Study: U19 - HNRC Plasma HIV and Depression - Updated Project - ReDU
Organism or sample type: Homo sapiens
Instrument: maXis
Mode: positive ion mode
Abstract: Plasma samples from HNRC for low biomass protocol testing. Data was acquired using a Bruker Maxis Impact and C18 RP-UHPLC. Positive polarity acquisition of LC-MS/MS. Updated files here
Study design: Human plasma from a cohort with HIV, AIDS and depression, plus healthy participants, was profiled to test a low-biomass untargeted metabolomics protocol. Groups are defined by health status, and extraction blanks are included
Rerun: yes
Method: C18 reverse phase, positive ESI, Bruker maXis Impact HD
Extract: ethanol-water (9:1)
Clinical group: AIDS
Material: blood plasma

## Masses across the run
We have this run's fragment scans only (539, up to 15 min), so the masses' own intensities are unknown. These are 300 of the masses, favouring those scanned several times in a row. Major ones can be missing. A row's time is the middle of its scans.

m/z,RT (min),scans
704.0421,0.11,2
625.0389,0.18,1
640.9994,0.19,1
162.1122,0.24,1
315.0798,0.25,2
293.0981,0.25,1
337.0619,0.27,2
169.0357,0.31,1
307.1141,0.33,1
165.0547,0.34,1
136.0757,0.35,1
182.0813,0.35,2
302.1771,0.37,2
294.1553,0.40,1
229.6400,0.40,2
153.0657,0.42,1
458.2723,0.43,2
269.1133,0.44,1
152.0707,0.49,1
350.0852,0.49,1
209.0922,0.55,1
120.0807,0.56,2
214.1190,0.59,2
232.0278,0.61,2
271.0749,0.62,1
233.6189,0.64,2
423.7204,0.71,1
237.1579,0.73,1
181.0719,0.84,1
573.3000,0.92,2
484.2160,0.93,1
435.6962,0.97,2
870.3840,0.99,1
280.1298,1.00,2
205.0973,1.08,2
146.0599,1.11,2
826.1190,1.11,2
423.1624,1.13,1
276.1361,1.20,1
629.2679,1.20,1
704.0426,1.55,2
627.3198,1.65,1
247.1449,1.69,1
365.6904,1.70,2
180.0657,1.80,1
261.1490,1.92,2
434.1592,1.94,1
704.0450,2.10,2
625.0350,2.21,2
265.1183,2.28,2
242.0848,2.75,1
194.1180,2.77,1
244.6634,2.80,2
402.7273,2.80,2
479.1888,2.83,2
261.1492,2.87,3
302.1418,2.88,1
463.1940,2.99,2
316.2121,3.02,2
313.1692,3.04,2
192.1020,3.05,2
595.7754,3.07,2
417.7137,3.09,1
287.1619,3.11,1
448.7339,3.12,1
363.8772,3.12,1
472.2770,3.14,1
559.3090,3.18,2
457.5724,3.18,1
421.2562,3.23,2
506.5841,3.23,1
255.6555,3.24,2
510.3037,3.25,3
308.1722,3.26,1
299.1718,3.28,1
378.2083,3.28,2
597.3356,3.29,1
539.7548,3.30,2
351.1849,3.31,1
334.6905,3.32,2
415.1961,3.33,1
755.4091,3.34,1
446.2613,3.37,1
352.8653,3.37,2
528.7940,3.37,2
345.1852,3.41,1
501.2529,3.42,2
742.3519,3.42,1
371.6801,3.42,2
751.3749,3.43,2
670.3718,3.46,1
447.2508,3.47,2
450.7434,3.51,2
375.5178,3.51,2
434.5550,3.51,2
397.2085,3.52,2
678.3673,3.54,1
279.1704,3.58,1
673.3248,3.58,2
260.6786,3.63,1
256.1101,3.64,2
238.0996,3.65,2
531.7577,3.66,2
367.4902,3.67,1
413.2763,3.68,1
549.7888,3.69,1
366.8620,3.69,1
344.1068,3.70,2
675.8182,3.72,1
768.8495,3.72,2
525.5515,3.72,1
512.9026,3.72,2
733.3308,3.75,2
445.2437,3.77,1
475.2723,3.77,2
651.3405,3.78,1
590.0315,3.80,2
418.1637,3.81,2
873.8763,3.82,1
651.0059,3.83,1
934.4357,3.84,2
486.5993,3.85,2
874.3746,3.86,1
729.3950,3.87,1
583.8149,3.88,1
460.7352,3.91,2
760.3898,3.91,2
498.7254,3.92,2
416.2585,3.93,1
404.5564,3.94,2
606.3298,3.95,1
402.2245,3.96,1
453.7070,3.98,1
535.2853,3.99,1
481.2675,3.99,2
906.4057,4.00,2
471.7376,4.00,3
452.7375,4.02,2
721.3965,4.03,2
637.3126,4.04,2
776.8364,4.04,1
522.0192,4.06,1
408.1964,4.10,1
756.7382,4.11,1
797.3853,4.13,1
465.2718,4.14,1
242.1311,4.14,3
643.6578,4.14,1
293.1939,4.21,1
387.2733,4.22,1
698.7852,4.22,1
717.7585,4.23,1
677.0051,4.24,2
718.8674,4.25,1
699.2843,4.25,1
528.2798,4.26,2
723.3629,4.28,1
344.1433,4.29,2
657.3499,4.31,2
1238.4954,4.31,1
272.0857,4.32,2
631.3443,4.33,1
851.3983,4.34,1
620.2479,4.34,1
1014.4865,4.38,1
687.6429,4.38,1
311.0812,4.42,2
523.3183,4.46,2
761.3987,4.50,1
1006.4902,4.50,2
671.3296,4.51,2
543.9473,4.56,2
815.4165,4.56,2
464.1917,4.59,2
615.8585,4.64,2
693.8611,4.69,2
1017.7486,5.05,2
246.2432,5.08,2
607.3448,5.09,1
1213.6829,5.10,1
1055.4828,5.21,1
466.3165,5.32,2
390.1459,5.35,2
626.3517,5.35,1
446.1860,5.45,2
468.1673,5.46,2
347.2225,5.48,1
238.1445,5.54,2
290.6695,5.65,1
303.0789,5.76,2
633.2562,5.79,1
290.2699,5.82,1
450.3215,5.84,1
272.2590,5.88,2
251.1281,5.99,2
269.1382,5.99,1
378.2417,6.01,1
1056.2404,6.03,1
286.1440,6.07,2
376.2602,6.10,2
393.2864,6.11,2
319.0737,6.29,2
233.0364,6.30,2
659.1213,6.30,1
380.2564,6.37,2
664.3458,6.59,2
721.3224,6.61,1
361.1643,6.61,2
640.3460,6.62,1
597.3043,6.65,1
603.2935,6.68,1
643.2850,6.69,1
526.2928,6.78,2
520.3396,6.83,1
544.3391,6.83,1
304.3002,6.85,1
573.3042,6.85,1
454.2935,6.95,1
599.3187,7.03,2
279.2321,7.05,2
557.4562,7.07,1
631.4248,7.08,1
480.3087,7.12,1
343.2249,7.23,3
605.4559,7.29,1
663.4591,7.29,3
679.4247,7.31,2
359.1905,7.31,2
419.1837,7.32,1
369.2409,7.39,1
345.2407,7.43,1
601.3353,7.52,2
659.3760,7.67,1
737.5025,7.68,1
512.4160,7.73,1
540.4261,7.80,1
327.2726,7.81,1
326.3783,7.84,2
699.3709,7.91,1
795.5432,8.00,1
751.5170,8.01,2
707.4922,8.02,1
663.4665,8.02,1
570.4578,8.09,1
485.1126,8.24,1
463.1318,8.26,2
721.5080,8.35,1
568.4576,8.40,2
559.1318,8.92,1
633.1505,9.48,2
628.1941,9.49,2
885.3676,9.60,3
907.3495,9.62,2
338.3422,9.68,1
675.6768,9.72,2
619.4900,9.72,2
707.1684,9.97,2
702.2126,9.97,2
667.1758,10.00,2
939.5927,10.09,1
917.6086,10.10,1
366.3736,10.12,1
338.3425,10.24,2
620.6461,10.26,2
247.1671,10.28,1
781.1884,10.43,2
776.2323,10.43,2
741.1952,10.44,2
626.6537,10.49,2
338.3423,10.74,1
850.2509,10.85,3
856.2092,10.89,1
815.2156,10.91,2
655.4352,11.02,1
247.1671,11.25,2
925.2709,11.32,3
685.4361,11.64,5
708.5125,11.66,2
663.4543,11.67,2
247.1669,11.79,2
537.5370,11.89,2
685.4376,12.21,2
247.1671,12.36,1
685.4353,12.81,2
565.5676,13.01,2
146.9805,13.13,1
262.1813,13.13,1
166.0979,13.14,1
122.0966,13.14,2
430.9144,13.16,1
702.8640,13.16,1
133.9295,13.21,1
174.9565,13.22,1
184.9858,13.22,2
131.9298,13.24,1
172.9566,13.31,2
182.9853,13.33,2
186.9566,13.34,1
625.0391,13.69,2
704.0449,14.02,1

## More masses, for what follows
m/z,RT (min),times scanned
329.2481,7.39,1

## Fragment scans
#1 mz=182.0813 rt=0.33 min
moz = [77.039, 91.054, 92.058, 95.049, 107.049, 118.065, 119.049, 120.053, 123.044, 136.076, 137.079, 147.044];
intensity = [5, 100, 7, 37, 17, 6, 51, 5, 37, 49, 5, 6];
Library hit: Tyrosine; C9H11NO3; [M+H]+; NC(Cc1ccc(O)cc1)C(=O)O. Belongs to Organic acids and derivatives / Carboxylic acids and derivatives.
Fragment ions:
77.039 C6H5+ phenyl
91.054 C7H7+ benzyl/tropylium
95.049 C6H7O+ loss of C3H5NO2
107.049 C7H7O+ hydroxybenzyl
118.065 C8H8N+ loss of CH2O2 + H2O
119.049 C8H7O+ loss of CH5NO2
123.044 C7H7O2+ loss of C2H5NO
136.076 C8H10NO+ tyrosine immonium
147.044 C9H7O2+ loss of H2O + NH3

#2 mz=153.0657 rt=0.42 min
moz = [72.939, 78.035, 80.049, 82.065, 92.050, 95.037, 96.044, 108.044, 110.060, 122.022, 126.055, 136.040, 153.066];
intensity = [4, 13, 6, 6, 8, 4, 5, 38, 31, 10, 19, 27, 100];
Formula C7H8N2O2, ion [M+H]+. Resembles N1-Methyl-2-pyridone-5-carboxamide (c1c(C(=N)O)ccc(=O)n1C) but not peak for peak; possibly an isomer. Belongs to Organoheterocyclic compounds / Pyridines and derivatives.
Fragment ions:
80.049 C5H6N+ loss of C2H3NO2
82.065 C5H8N+ loss of C2HNO2
92.050 C6H6N+ loss of CH3NO2
108.044 C6H6NO+ loss of CH3NO
110.060 C6H8NO+ loss of HNCO
136.040 C7H6NO2+ loss of NH3
153.066 C7H9N2O2+ (precursor)

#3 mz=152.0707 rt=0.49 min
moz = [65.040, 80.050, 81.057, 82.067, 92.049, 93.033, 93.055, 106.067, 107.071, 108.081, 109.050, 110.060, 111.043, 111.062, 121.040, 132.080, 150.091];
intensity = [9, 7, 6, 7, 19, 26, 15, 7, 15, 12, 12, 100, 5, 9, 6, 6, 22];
Tentatively Acetaminophen, CC(=O)Nc1ccc(O)cc1 (C8H9NO2, [M+H]+). The call may need more than this one scan. Confidence 0.51.
Fragment ions:
80.050 C5H6N+ loss of C3H4O2
92.049 C6H6N+ loss of C2H4O2
93.033 C6H5O+ loss of C2H5NO
108.081 C7H10N+ loss of CO2
110.060 C6H8NO+ loss of C2H2O
Structure candidates for C8H9NO2 [M+H]+, most likely first:
Acetaminophen, CC(=O)Nc1ccc(O)cc1, p=51%
not listed, p=49%

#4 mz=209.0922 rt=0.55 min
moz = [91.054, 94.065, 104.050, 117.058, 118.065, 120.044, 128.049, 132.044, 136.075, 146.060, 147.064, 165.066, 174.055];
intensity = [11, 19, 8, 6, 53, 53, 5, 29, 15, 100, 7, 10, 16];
Neutral formula C10H12N2O3 ([M+H]+); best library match Kynurenine, SMILES Nc1ccccc1C(=O)CC(N)C(=O)O. Compound class: Organic oxygen compounds / Organooxygen compounds.
Fragment ions:
91.054 C7H7+ loss of C3H6N2O3
94.065 C6H8N+ loss of C4H5NO3
104.050 C7H6N+ loss of C3H7NO3
118.065 C8H8N+ loss of C2H5NO3
120.044 C7H6NO+ loss of C3H7NO2
128.049 C9H6N+
132.044 C8H6NO+ loss of C2H7NO2
136.075 C8H10NO+ loss of C2H3NO2
146.060 C9H8NO+ loss of CH5NO2
174.055 C10H8NO2+ loss of H2O + NH3

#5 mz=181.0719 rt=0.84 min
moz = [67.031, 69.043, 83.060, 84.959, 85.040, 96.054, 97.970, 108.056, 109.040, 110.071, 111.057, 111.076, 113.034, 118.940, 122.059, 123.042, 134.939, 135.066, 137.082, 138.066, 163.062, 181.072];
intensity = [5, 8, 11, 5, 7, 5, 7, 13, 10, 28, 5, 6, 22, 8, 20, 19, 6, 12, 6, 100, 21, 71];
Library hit: Theobromine; C7H8N4O2; [M+H]+; Cn1cnc2c1c(=O)[nH]c(=O)n2C. Class: Imidazopyrimidines.
Fragment ions:
83.060 C4H7N2+ loss of C3H2N2O2
108.056 C5H6N3+ loss of C2H3NO2
109.040 C5H5N2O+ loss of C2H4N2O
110.071 C5H8N3+ loss of C2HNO2
113.034 C4H5N2O2+ loss of C3H4N2
122.059 C5H6N4+•
123.042 C5H5N3O+•
135.066 C6H7N4+ loss of CH2O2
137.082 C6H9N4+ loss of CO2
138.066 C6H8N3O+ loss of HNCO
163.062 C7H7N4O+ loss of H2O
181.072 C7H9N4O2+ (precursor)

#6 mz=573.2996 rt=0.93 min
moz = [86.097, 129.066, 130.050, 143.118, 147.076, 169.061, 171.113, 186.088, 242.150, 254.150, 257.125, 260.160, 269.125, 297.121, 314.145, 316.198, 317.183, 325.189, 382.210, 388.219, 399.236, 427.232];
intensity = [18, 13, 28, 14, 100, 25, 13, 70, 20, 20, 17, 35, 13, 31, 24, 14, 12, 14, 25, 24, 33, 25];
Tentatively CCC(C)C(NC(=O)CNC(=O)C(N)CCC(N)=O)C(=O)NC(C)C(=O)NCC(=O)NC(CCC(N)=O)C(=O)O or a related isomer (C23H40N8O9, [M+H]+). Confidence 0.51. Class: Polypeptides.
Fragment ions:
86.097 C5H12N+
129.066 C5H9N2O2+
130.050 C5H8NO3+
143.118 C7H15N2O+
147.076 C5H11N2O3+
169.061 C7H9N2O3+
171.113 C8H15N2O2+
186.088 C7H12N3O3+
242.150 C11H20N3O3+
254.150 C12H20N3O3+
260.160 C11H22N3O4+
297.121 C13H13N8O+
316.198 C13H26N5O4+
325.189 C17H27NO5+•
388.219 C16H30N5O6+ loss of C7H11N3O3

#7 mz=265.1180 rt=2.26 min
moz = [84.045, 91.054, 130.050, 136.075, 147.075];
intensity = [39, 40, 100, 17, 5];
Phenylacetylglutamine, C13H16N2O4, [M+H]+, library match (level 2). SMILES N=C(O)CCC(N=C(O)Cc1ccccc1)C(=O)O Isomers are not excluded. Belongs to Organic acids and derivatives > Carboxylic acids and derivatives.
Fragment ions:
84.045 C4H6NO+ loss of C9H11NO3
91.054 C7H7+ benzyl/tropylium
130.050 C5H8NO3+ loss of C8H9NO
136.075 C8H10NO+ loss of C5H7NO3

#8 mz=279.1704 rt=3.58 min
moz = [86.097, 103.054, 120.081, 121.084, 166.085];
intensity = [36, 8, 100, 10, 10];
Tentatively H-Phe-Leu-OH, CC(C)CC(NC(=O)C(N)Cc1ccccc1)C(=O)O or a related isomer (C15H22N2O3, [M+H]+). Confidence 0.54. Class: Carboxylic acids and derivatives.
Fragment ions:
86.097 C5H12N+ loss of C10H11NO3
103.054 C8H7+ loss of C7H16N2O3
120.081 C8H10N+ loss of C7H13NO3
166.085 C9H12NO2+ loss of C6H11NO

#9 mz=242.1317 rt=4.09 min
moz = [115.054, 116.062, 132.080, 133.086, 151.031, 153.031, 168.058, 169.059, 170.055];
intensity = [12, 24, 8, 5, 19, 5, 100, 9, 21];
C13H20ClNO, seen as [M+H]+; assigned to threo-Dihydrobupropion, CC(NC(C)(C)C)C(O)c1cccc(Cl)c1. Confidence 0.96. Class: Benzene and substituted derivatives.
Fragment ions:
115.054 C9H7+
116.062 C9H8+•
132.080 C9H10N+
168.058 C9H11ClN+ loss of C4H10O
Structure candidates for C13H20ClNO [M+H]+, most likely first:
threo-Dihydrobupropion, CC(NC(C)(C)C)C(O)c1cccc(Cl)c1, p=96%
not listed, p=4%

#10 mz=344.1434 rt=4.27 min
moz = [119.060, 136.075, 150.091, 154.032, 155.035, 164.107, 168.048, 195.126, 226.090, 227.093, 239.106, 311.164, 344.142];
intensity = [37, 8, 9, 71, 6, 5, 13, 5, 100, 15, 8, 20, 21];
[M+H]+ of C18H21N3O2S; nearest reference COCCCOc1ccnc(CSc2nc3ccccc3[nH]2)c1C, or a close isomer. Compound class: Benzimidazoles.
Fragment ions:
119.060 C7H7N2+
136.075 C8H10NO+
150.091 C9H12NO+ loss of C9H10N2OS
154.032 C7H8NOS+ loss of C11H14N2O
164.107 C10H14NO+ loss of C8H8N2OS
168.048 C8H10NOS+ loss of C10H12N2O
226.090 C11H16NO2S+ loss of C7H6N2
239.106 C16H15O2+ loss of C2H7N3S
311.164 C18H21N3O2+•
344.142 C18H22N3O2S+ (precursor)

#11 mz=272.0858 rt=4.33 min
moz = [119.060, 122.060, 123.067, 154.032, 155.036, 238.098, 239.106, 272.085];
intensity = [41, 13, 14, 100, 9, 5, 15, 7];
[M+H]+ of C14H13N3OS, probably Cc1c(CSc2nc3ccccc3[nH]2)[nH]ccc1=O. Confidence 0.71. Class: Benzimidazoles.
Fragment ions:
119.060 C7H7N2+ loss of C7H7NOS
122.060 C7H8NO+ loss of C7H6N2S
123.067 C7H9NO+•
154.032 C7H8NOS+ loss of C7H6N2
238.098 C14H12N3O+ loss of H2S
239.106 C14H13N3O+•
272.085 C14H14N3OS+ (precursor)
Structure candidates for C14H13N3OS [M+H]+, most likely first:
Cc1c(CSc2nc3ccccc3[nH]2)[nH]ccc1=O, p=71%
not listed, p=29%

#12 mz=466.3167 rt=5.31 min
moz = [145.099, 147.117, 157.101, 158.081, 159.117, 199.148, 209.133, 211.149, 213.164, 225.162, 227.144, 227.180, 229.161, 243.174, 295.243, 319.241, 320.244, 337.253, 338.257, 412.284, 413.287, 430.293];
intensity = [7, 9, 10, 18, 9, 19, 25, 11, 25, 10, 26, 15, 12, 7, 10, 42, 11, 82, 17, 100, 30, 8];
C26H43NO6, [M+H]+: glycocholic acid or an isomer (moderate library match). CC(CCC(=O)NCC(=O)O)C1CCC2C3C(O)CC4CC(O)CCC4(C)C3CC(O)C12C. Class: Steroids and steroid derivatives.
Fragment ions:
147.117 C11H15+
157.101 C12H13+
158.081 C7H12NO3+
159.117 C12H15+
199.148 C15H19+
213.164 C16H21+
319.241 C24H31+
337.253 C24H33O+
412.284 C26H38NO3+ loss of 3 H2O

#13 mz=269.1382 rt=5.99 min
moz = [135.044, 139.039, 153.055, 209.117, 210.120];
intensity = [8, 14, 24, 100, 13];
Tentatively CCCCCc1oc(CCC(=O)O)c(C(=O)O)c1C (C14H20O5, [M+H]+). Confidence 0.62.
Fragment ions:
135.044 C8H7O2+ loss of C6H14O3
139.039 C7H7O3+ loss of C7H14O2
153.055 C8H9O3+ loss of C6H12O2
209.117 C12H17O3+ loss of C2H4O2
Structure candidates for C14H20O5 [M+H]+, most likely first:
CCCCCc1oc(CCC(=O)O)c(C(=O)O)c1C, p=62%
not listed, p=38%

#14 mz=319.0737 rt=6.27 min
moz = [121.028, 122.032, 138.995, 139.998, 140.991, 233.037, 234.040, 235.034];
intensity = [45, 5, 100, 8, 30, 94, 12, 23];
Fenofibric acid, C17H15ClO4, [M+H]+, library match (level 2). SMILES O=C(O)C(C)(C)Oc1ccc(C(=O)c2ccc(Cl)cc2)cc1. Compound class: Benzene and substituted derivatives.
Fragment ions:
121.028 C7H5O2+ loss of C10H11ClO2
138.995 C7H4ClO+ loss of C10H12O3
233.037 C13H10ClO2+ loss of C4H6O2

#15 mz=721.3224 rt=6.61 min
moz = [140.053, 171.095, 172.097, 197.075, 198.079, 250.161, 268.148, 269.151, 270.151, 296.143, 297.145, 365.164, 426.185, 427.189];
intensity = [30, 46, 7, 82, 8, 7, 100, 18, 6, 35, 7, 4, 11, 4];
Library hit: Ritonavir; C37H48N6O5S2; [M+H]+; CC(C)c1nc(CN(C)C(=O)NC(C(=O)NC(Cc2ccccc2)CC(O)C(Cc2ccccc2)NC(=O)OCc2cncs2)C(C)C)cs1. Compound class: Organic acids and derivatives / Carboxylic acids and derivatives.
Fragment ions:
140.053 C7H10NS+
171.095 C8H15N2S+
197.075 C9H13N2OS+
268.148 C13H22N3OS+

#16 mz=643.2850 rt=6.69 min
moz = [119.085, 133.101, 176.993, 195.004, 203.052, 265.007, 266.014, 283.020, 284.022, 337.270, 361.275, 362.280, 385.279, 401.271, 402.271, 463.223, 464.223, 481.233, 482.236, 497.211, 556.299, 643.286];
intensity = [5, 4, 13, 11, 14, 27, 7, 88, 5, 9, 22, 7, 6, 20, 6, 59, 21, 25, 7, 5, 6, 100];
Tentatively the lipid LPI 20:4 (C29H49O12P, [M+Na]+). Confidence 0.57.
Fragment ions:
119.085 C9H11+
133.101 C10H13+
176.993 C3H7NaO5P+
195.004 C3H9NaO6P+
203.052 C6H12NaO6+
337.270 C19H38NaO3+
361.275 C23H37O3+
463.223 C23H37NaO6P+ loss of C6H12O6
481.233 C23H39NaO7P+ loss of C6H10O5
497.211 C19H39NaO11P+ loss of C10H10O
643.286 C29H49NaO12P+ (precursor)

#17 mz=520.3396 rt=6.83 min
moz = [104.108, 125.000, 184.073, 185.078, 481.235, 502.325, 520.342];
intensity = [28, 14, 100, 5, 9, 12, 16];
[M+H]+ of LPC 18:2, C26H50NO7P (rule-based lipid annotation).
Fragment ions:
104.108 C5H14NO+
125.000 C2H6O4P+
184.073 C5H15NO4P+
520.342 C26H51NO7P+ (precursor)

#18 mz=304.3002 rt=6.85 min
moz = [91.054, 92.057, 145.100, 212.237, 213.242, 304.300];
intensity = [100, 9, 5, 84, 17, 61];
Benzododecinium, CCCCCCCCCCCC[N+](C)(C)Cc1ccccc1 or a close isomer (C21H38N, [M]+). Confidence 0.95. Class: Benzene and substituted derivatives.
Fragment ions:
91.054 C7H7+
212.237 C14H30N+ loss of C7H8
304.300 C21H38N+ (precursor)

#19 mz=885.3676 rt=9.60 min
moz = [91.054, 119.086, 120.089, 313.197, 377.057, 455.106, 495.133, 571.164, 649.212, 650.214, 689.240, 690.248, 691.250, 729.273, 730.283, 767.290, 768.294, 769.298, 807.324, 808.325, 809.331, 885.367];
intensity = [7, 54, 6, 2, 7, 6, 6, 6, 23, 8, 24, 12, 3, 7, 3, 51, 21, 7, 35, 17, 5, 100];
Tentatively CC(C)(c1ccccc1)c1ccc(OP2(=O)OCC3(CO2)COP(=O)(Oc2ccc(C(C)(C)c4ccccc4)cc2C(C)(C)c2ccccc2)OC3)c(C(C)(C)c2ccccc2)c1 (C53H58O8P2, [M+H]+). Confidence 0.55.
Fragment ions:
91.054 C7H7+
119.086 C9H11+
377.057 C21H14O5P+
689.240 C38H43O8P2+ loss of C15H16
729.273 C41H47O8P2+ loss of C12H12
807.324 C47H53O8P2+ loss of C6H6
885.367 C53H59O8P2+ (precursor)
Structure candidates for C53H58O8P2 [M+H]+, most likely first:
CC(C)(c1ccccc1)c1ccc(OP2(=O)OCC3(CO2)COP(=O)(Oc2ccc(C(C)(C)c4ccccc4)cc2C(C)(C)c2ccccc2)OC3)c(C(C)(C)c2ccccc2)c1, p=55%
not listed, p=45%

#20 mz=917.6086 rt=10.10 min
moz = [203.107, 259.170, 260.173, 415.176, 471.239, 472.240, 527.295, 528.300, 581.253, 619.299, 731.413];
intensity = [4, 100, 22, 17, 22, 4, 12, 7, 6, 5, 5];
Tentatively the lipid PI 40:3 (C49H89O13P, [M+H]+). This ion alone may not settle the call. Confidence 0.69.
Fragment ions:
203.107 C13H15O2+
259.170 C17H23O2+
415.176 C23H27O7+
471.239 C27H35O7+
731.413 C37H64O12P+ loss of C12H26O

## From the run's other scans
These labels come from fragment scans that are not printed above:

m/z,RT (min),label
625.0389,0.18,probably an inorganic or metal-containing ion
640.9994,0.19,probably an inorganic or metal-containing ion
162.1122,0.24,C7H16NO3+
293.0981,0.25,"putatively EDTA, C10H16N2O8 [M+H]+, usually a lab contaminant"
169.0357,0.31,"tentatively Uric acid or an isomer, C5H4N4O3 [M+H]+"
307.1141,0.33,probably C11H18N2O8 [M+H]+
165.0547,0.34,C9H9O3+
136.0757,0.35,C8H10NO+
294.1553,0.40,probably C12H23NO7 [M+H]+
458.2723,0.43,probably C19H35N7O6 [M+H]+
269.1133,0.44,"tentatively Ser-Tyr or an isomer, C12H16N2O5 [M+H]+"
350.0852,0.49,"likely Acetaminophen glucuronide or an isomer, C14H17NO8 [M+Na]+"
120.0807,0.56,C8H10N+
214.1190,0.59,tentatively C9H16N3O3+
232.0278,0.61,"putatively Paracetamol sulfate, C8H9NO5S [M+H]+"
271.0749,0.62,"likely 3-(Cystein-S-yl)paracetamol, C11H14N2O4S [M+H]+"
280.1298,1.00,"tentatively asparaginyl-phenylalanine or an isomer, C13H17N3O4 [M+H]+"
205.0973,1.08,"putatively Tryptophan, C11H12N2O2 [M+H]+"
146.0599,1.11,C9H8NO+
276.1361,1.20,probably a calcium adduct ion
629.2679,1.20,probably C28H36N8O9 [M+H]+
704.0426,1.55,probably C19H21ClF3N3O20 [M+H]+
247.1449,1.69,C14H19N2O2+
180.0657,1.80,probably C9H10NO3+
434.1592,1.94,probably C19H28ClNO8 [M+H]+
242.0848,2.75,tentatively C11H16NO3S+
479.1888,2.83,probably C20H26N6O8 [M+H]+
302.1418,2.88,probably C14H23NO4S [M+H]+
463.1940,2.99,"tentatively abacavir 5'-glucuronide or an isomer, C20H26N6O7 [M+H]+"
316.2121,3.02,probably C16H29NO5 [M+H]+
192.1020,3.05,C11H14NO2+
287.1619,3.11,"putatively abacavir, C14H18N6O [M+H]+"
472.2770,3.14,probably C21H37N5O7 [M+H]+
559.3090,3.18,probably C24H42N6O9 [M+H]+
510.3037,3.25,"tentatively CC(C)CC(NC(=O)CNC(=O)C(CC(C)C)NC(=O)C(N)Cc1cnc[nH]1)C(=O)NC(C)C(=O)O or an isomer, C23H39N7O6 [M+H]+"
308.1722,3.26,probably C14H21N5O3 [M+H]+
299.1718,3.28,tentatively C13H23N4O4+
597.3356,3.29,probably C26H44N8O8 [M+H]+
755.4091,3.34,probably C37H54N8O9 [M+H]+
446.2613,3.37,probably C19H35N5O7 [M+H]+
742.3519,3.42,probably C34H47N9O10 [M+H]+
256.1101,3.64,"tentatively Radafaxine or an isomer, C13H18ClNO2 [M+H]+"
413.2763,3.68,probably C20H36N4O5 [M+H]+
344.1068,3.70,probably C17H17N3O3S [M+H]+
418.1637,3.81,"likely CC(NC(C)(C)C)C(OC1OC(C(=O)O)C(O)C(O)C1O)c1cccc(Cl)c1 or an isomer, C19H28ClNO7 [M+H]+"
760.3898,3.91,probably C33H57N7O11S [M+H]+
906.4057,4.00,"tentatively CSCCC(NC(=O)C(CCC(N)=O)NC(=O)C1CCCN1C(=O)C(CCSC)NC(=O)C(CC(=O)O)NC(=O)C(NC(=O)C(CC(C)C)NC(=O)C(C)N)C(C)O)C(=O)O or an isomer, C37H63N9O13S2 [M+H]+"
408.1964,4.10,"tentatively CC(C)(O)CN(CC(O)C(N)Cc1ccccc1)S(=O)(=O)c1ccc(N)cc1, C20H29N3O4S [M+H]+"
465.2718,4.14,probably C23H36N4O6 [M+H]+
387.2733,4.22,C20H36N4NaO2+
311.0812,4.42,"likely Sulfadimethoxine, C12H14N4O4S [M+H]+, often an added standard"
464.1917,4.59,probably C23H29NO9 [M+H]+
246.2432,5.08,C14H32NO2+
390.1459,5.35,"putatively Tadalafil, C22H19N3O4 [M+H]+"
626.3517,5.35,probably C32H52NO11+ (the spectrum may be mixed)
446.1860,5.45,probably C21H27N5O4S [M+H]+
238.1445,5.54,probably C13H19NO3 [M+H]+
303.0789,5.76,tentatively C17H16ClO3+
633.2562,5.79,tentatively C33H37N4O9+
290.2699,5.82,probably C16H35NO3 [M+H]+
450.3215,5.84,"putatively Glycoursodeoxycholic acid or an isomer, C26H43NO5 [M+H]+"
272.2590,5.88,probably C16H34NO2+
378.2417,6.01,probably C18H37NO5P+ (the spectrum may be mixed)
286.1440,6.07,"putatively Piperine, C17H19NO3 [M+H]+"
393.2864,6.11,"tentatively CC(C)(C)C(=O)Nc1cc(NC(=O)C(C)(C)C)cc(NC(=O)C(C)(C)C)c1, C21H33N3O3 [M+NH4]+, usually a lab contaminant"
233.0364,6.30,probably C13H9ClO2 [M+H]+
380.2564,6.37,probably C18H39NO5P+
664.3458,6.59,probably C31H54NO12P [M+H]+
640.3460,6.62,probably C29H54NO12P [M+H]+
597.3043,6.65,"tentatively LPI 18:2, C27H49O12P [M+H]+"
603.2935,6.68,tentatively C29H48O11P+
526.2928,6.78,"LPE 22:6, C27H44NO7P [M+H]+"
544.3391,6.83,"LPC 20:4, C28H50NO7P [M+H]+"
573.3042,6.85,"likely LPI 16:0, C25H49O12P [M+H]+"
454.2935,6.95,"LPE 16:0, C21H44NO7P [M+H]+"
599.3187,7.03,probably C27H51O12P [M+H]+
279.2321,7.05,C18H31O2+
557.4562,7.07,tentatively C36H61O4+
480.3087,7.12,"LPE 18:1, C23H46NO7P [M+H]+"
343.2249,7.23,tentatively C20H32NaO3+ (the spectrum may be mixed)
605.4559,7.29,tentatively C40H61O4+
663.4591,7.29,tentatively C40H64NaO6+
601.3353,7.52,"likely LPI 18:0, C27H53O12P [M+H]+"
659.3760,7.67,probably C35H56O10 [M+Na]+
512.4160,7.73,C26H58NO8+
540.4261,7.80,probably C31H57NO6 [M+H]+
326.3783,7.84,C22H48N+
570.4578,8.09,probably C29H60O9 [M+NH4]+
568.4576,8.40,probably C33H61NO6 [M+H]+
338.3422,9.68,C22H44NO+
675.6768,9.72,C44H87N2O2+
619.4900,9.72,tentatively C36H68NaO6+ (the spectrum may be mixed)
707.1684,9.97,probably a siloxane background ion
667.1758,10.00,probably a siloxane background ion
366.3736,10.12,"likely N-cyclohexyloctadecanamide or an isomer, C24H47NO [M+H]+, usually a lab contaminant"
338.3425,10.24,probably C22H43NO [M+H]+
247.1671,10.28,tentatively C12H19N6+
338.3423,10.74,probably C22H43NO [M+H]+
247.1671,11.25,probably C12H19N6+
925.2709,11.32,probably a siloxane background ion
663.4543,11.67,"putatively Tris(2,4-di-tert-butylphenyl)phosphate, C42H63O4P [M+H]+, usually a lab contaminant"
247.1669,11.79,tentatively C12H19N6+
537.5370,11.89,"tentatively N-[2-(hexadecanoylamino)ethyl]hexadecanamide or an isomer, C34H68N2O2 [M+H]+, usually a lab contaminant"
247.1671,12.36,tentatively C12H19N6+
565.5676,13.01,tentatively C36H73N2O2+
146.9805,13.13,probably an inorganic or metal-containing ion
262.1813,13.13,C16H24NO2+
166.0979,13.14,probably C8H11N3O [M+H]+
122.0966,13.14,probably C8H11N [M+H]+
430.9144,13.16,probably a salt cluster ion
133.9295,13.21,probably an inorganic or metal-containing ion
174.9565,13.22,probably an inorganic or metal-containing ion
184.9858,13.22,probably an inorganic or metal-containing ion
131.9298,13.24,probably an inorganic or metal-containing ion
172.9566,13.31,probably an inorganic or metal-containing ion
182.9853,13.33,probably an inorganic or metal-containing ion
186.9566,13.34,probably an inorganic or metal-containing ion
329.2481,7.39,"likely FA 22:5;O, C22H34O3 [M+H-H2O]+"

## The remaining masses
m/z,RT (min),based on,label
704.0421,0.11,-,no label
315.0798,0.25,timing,"probably [M+Na]+ of the molecule that gives 293.0981 (putatively EDTA), usually a lab contaminant"
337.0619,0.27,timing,"probably [M+2Na-H]+ of the molecule that gives 293.0981 (putatively EDTA), usually a lab contaminant"
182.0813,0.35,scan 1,"putatively Tyrosine, C9H11NO3 [M+H]+"
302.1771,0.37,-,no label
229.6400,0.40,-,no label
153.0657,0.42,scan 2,"tentatively N1-Methyl-2-pyridone-5-carboxamide or an isomer, C7H8N2O2 [M+H]+"
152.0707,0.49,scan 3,"tentatively Acetaminophen, C8H9NO2 [M+H]+"
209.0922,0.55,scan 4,"putatively Kynurenine, C10H12N2O3 [M+H]+"
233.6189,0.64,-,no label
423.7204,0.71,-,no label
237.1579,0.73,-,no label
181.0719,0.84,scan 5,"putatively Theobromine, C7H8N4O2 [M+H]+"
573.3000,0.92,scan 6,"tentatively CCC(C)C(NC(=O)CNC(=O)C(N)CCC(N)=O)C(=O)NC(C)C(=O)NCC(=O)NC(CCC(N)=O)C(=O)O or an isomer, C23H40N8O9 [M+H]+"
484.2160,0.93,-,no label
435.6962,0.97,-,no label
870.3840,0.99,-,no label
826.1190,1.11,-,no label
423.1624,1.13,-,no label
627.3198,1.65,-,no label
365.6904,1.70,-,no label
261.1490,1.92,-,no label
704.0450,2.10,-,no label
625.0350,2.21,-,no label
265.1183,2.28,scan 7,"putatively Phenylacetylglutamine, C13H16N2O4 [M+H]+"
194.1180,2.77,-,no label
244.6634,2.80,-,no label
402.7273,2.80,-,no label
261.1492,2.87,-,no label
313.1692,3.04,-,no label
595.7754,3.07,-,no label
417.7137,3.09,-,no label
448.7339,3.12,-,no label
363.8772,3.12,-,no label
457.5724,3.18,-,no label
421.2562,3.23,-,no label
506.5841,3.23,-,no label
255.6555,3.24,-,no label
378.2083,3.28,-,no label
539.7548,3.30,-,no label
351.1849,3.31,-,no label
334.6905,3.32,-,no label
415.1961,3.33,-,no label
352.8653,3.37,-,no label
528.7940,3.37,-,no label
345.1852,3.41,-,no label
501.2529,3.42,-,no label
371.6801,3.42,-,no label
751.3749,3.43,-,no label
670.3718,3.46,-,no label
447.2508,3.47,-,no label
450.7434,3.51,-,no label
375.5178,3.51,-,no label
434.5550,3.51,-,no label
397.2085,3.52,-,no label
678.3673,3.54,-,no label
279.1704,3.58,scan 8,"tentatively H-Phe-Leu-OH or an isomer, C15H22N2O3 [M+H]+"
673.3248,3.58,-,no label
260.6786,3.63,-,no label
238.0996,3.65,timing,probably [M+H-H2O]+ of the molecule that gives 256.1101 (tentatively Radafaxine or an isomer)
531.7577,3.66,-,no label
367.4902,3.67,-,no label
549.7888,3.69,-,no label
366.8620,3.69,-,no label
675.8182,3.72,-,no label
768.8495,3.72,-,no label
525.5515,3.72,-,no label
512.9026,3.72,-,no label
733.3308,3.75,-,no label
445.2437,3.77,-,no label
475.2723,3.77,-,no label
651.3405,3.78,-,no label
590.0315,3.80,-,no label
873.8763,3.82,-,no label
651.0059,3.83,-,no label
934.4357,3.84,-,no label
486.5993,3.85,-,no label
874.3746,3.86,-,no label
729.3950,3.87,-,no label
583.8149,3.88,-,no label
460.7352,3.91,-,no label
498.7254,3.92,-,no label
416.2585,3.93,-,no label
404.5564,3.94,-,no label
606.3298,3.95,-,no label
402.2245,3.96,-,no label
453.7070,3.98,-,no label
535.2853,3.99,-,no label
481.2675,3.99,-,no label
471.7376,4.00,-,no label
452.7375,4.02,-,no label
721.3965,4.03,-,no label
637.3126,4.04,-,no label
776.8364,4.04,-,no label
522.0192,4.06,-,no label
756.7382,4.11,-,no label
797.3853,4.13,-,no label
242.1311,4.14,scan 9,"threo-Dihydrobupropion, C13H20ClNO [M+H]+"
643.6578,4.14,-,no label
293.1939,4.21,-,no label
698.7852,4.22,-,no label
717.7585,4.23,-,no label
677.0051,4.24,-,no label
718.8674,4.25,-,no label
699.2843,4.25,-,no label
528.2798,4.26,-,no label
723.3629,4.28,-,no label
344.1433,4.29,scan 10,"tentatively COCCCOc1ccnc(CSc2nc3ccccc3[nH]2)c1C or an isomer, C18H21N3O2S [M+H]+"
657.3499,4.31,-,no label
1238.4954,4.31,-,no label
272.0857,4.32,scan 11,"likely Cc1c(CSc2nc3ccccc3[nH]2)[nH]ccc1=O, C14H13N3OS [M+H]+"
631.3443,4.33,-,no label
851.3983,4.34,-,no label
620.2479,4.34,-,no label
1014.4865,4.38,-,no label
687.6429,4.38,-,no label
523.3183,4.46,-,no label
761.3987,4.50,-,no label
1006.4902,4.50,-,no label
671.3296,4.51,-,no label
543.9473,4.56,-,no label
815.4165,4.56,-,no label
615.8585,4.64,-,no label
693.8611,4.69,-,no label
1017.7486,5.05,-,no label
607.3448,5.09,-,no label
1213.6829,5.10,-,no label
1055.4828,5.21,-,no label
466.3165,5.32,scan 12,"tentatively glycocholic acid or an isomer, C26H43NO6 [M+H]+"
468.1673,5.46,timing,probably [M+Na]+ of the molecule that gives 446.1860 (C21H27N5O4S)
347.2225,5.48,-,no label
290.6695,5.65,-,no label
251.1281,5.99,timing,probably [M+H-H2O]+ of the molecule that gives 269.1382 (tentatively CCCCCc1oc(CCC(=O)O)c(C(=O)O)c1C)
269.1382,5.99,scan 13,"tentatively CCCCCc1oc(CCC(=O)O)c(C(=O)O)c1C, C14H20O5 [M+H]+"
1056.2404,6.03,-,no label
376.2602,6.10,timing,"probably [M+H]+ of the molecule that gives 393.2864 (C21H33N3O3), usually a lab contaminant"
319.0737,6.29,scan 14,"putatively Fenofibric acid, C17H15ClO4 [M+H]+"
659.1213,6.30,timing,probably [2M+Na]+ of the molecule that gives 319.0737 (putatively Fenofibric acid)
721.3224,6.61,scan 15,"putatively Ritonavir, C37H48N6O5S2 [M+H]+"
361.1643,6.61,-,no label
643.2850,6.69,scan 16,"tentatively LPI 20:4, C29H49O12P [M+Na]+"
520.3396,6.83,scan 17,"LPC 18:2, C26H50NO7P [M+H]+"
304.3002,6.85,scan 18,"Benzododecinium or an isomer, C21H38N [M]+, usually a lab contaminant"
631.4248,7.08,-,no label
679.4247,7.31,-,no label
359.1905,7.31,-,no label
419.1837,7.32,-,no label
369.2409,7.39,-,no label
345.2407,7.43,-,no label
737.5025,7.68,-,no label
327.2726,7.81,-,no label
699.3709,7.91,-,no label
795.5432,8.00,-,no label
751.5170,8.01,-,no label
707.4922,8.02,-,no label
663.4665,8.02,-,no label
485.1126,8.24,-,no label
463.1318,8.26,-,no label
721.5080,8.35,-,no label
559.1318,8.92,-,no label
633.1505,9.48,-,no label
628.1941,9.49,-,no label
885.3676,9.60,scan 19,"tentatively CC(C)(c1ccccc1)c1ccc(OP2(=O)OCC3(CO2)COP(=O)(Oc2ccc(C(C)(C)c4ccccc4)cc2C(C)(C)c2ccccc2)OC3)c(C(C)(C)c2ccccc2)c1, C53H58O8P2 [M+H]+, usually a lab contaminant"
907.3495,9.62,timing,"probably [M+Na]+ of the molecule that gives 885.3676 (C53H58O8P2), usually a lab contaminant"
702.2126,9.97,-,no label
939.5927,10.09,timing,probably [M+Na]+ of the molecule that gives 917.6086 (tentatively PI 40:3)
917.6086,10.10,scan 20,"tentatively PI 40:3, C49H89O13P [M+H]+"
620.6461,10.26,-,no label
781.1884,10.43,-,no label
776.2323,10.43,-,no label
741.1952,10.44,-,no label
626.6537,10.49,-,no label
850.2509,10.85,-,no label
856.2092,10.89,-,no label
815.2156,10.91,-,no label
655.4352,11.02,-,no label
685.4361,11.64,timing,"probably [M+Na]+ of the molecule that gives 663.4543 (putatively Tris(2,4-di-tert-butylphenyl)phosphate), usually a lab contaminant"
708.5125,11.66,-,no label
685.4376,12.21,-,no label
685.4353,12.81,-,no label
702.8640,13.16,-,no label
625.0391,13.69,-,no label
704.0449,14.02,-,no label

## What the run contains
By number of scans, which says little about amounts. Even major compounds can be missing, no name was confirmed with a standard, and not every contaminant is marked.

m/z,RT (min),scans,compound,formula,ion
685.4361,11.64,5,"putatively Tris(2,4-di-tert-butylphenyl)phosphate, usually a lab contaminant",C42H63O4P,probably [M+Na]+
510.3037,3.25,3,tentatively CC(C)CC(NC(=O)CNC(=O)C(CC(C)C)NC(=O)C(N)Cc1cnc[nH]1)C(=O)NC(C)C(=O)O or an isomer,C23H39N7O6,[M+H]+
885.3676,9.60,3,"tentatively CC(C)(c1ccccc1)c1ccc(OP2(=O)OCC3(CO2)COP(=O)(Oc2ccc(C(C)(C)c4ccccc4)cc2C(C)(C)c2ccccc2)OC3)c(C(C)(C)c2ccccc2)c1, usually a lab contaminant",C53H58O8P2,[M+H]+
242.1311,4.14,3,threo-Dihydrobupropion,C13H20ClNO,[M+H]+
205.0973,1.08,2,putatively Tryptophan,C11H12N2O2,[M+H]+
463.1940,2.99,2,tentatively abacavir 5'-glucuronide or an isomer,C20H26N6O7,[M+H]+
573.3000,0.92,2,tentatively CCC(C)C(NC(=O)CNC(=O)C(N)CCC(N)=O)C(=O)NC(C)C(=O)NCC(=O)NC(CCC(N)=O)C(=O)O or an isomer,C23H40N8O9,[M+H]+
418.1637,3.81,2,likely CC(NC(C)(C)C)C(OC1OC(C(=O)O)C(O)C(O)C1O)c1cccc(Cl)c1 or an isomer,C19H28ClNO7,[M+H]+
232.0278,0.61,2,putatively Paracetamol sulfate,C8H9NO5S,[M+H]+
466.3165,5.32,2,tentatively glycocholic acid or an isomer,C26H43NO6,[M+H]+
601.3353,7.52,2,likely LPI 18:0,C27H53O12P,[M+H]+
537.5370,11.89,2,"tentatively N-[2-(hexadecanoylamino)ethyl]hexadecanamide or an isomer, usually a lab contaminant",C34H68N2O2,[M+H]+
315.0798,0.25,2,"putatively EDTA, usually a lab contaminant",C10H16N2O8,probably [M+Na]+
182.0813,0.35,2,putatively Tyrosine,C9H11NO3,[M+H]+
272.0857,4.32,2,likely Cc1c(CSc2nc3ccccc3[nH]2)[nH]ccc1=O,C14H13N3OS,[M+H]+
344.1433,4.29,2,tentatively COCCCOc1ccnc(CSc2nc3ccccc3[nH]2)c1C or an isomer,C18H21N3O2S,[M+H]+
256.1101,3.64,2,tentatively Radafaxine or an isomer,C13H18ClNO2,[M+H]+
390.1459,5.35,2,putatively Tadalafil,C22H19N3O4,[M+H]+
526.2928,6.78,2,LPE 22:6,C27H44NO7P,[M+H]+
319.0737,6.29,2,putatively Fenofibric acid,C17H15ClO4,[M+H]+
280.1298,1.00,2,tentatively asparaginyl-phenylalanine or an isomer,C13H17N3O4,[M+H]+
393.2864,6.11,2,"tentatively CC(C)(C)C(=O)Nc1cc(NC(=O)C(C)(C)C)cc(NC(=O)C(C)(C)C)c1, usually a lab contaminant",C21H33N3O3,[M+NH4]+
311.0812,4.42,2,"likely Sulfadimethoxine, often an added standard",C12H14N4O4S,[M+H]+
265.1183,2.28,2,putatively Phenylacetylglutamine,C13H16N2O4,[M+H]+
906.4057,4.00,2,tentatively CSCCC(NC(=O)C(CCC(N)=O)NC(=O)C1CCCN1C(=O)C(CCSC)NC(=O)C(CC(=O)O)NC(=O)C(NC(=O)C(CC(C)C)NC(=O)C(C)N)C(C)O)C(=O)O or an isomer,C37H63N9O13S2,[M+H]+
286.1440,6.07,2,putatively Piperine,C17H19NO3,[M+H]+
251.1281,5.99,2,tentatively CCCCCc1oc(CCC(=O)O)c(C(=O)O)c1C,C14H20O5,probably [M+H-H2O]+
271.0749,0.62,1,likely 3-(Cystein-S-yl)paracetamol,C11H14N2O4S,[M+H]+
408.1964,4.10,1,tentatively CC(C)(O)CN(CC(O)C(N)Cc1ccccc1)S(=O)(=O)c1ccc(N)cc1,C20H29N3O4S,[M+H]+
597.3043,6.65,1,tentatively LPI 18:2,C27H49O12P,[M+H]+
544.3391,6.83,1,LPC 20:4,C28H50NO7P,[M+H]+
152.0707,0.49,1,tentatively Acetaminophen,C8H9NO2,[M+H]+
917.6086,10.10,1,tentatively PI 40:3,C49H89O13P,[M+H]+
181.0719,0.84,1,putatively Theobromine,C7H8N4O2,[M+H]+
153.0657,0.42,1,tentatively N1-Methyl-2-pyridone-5-carboxamide or an isomer,C7H8N2O2,[M+H]+
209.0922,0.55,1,putatively Kynurenine,C10H12N2O3,[M+H]+
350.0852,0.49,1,likely Acetaminophen glucuronide or an isomer,C14H17NO8,[M+Na]+
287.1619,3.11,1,putatively abacavir,C14H18N6O,[M+H]+
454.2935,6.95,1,LPE 16:0,C21H44NO7P,[M+H]+
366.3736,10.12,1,"likely N-cyclohexyloctadecanamide or an isomer, usually a lab contaminant",C24H47NO,[M+H]+
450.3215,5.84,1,putatively Glycoursodeoxycholic acid or an isomer,C26H43NO5,[M+H]+
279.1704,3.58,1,tentatively H-Phe-Leu-OH or an isomer,C15H22N2O3,[M+H]+
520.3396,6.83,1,LPC 18:2,C26H50NO7P,[M+H]+
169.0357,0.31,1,tentatively Uric acid or an isomer,C5H4N4O3,[M+H]+
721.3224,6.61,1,putatively Ritonavir,C37H48N6O5S2,[M+H]+
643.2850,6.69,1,tentatively LPI 20:4,C29H49O12P,[M+Na]+
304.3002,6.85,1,"Benzododecinium or an isomer, usually a lab contaminant",C21H38N,[M]+
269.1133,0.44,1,tentatively Ser-Tyr or an isomer,C12H16N2O5,[M+H]+
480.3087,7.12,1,LPE 18:1,C23H46NO7P,[M+H]+
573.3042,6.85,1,likely LPI 16:0,C25H49O12P,[M+H]+
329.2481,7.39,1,likely FA 22:5;O,C22H34O3,[M+H-H2O]+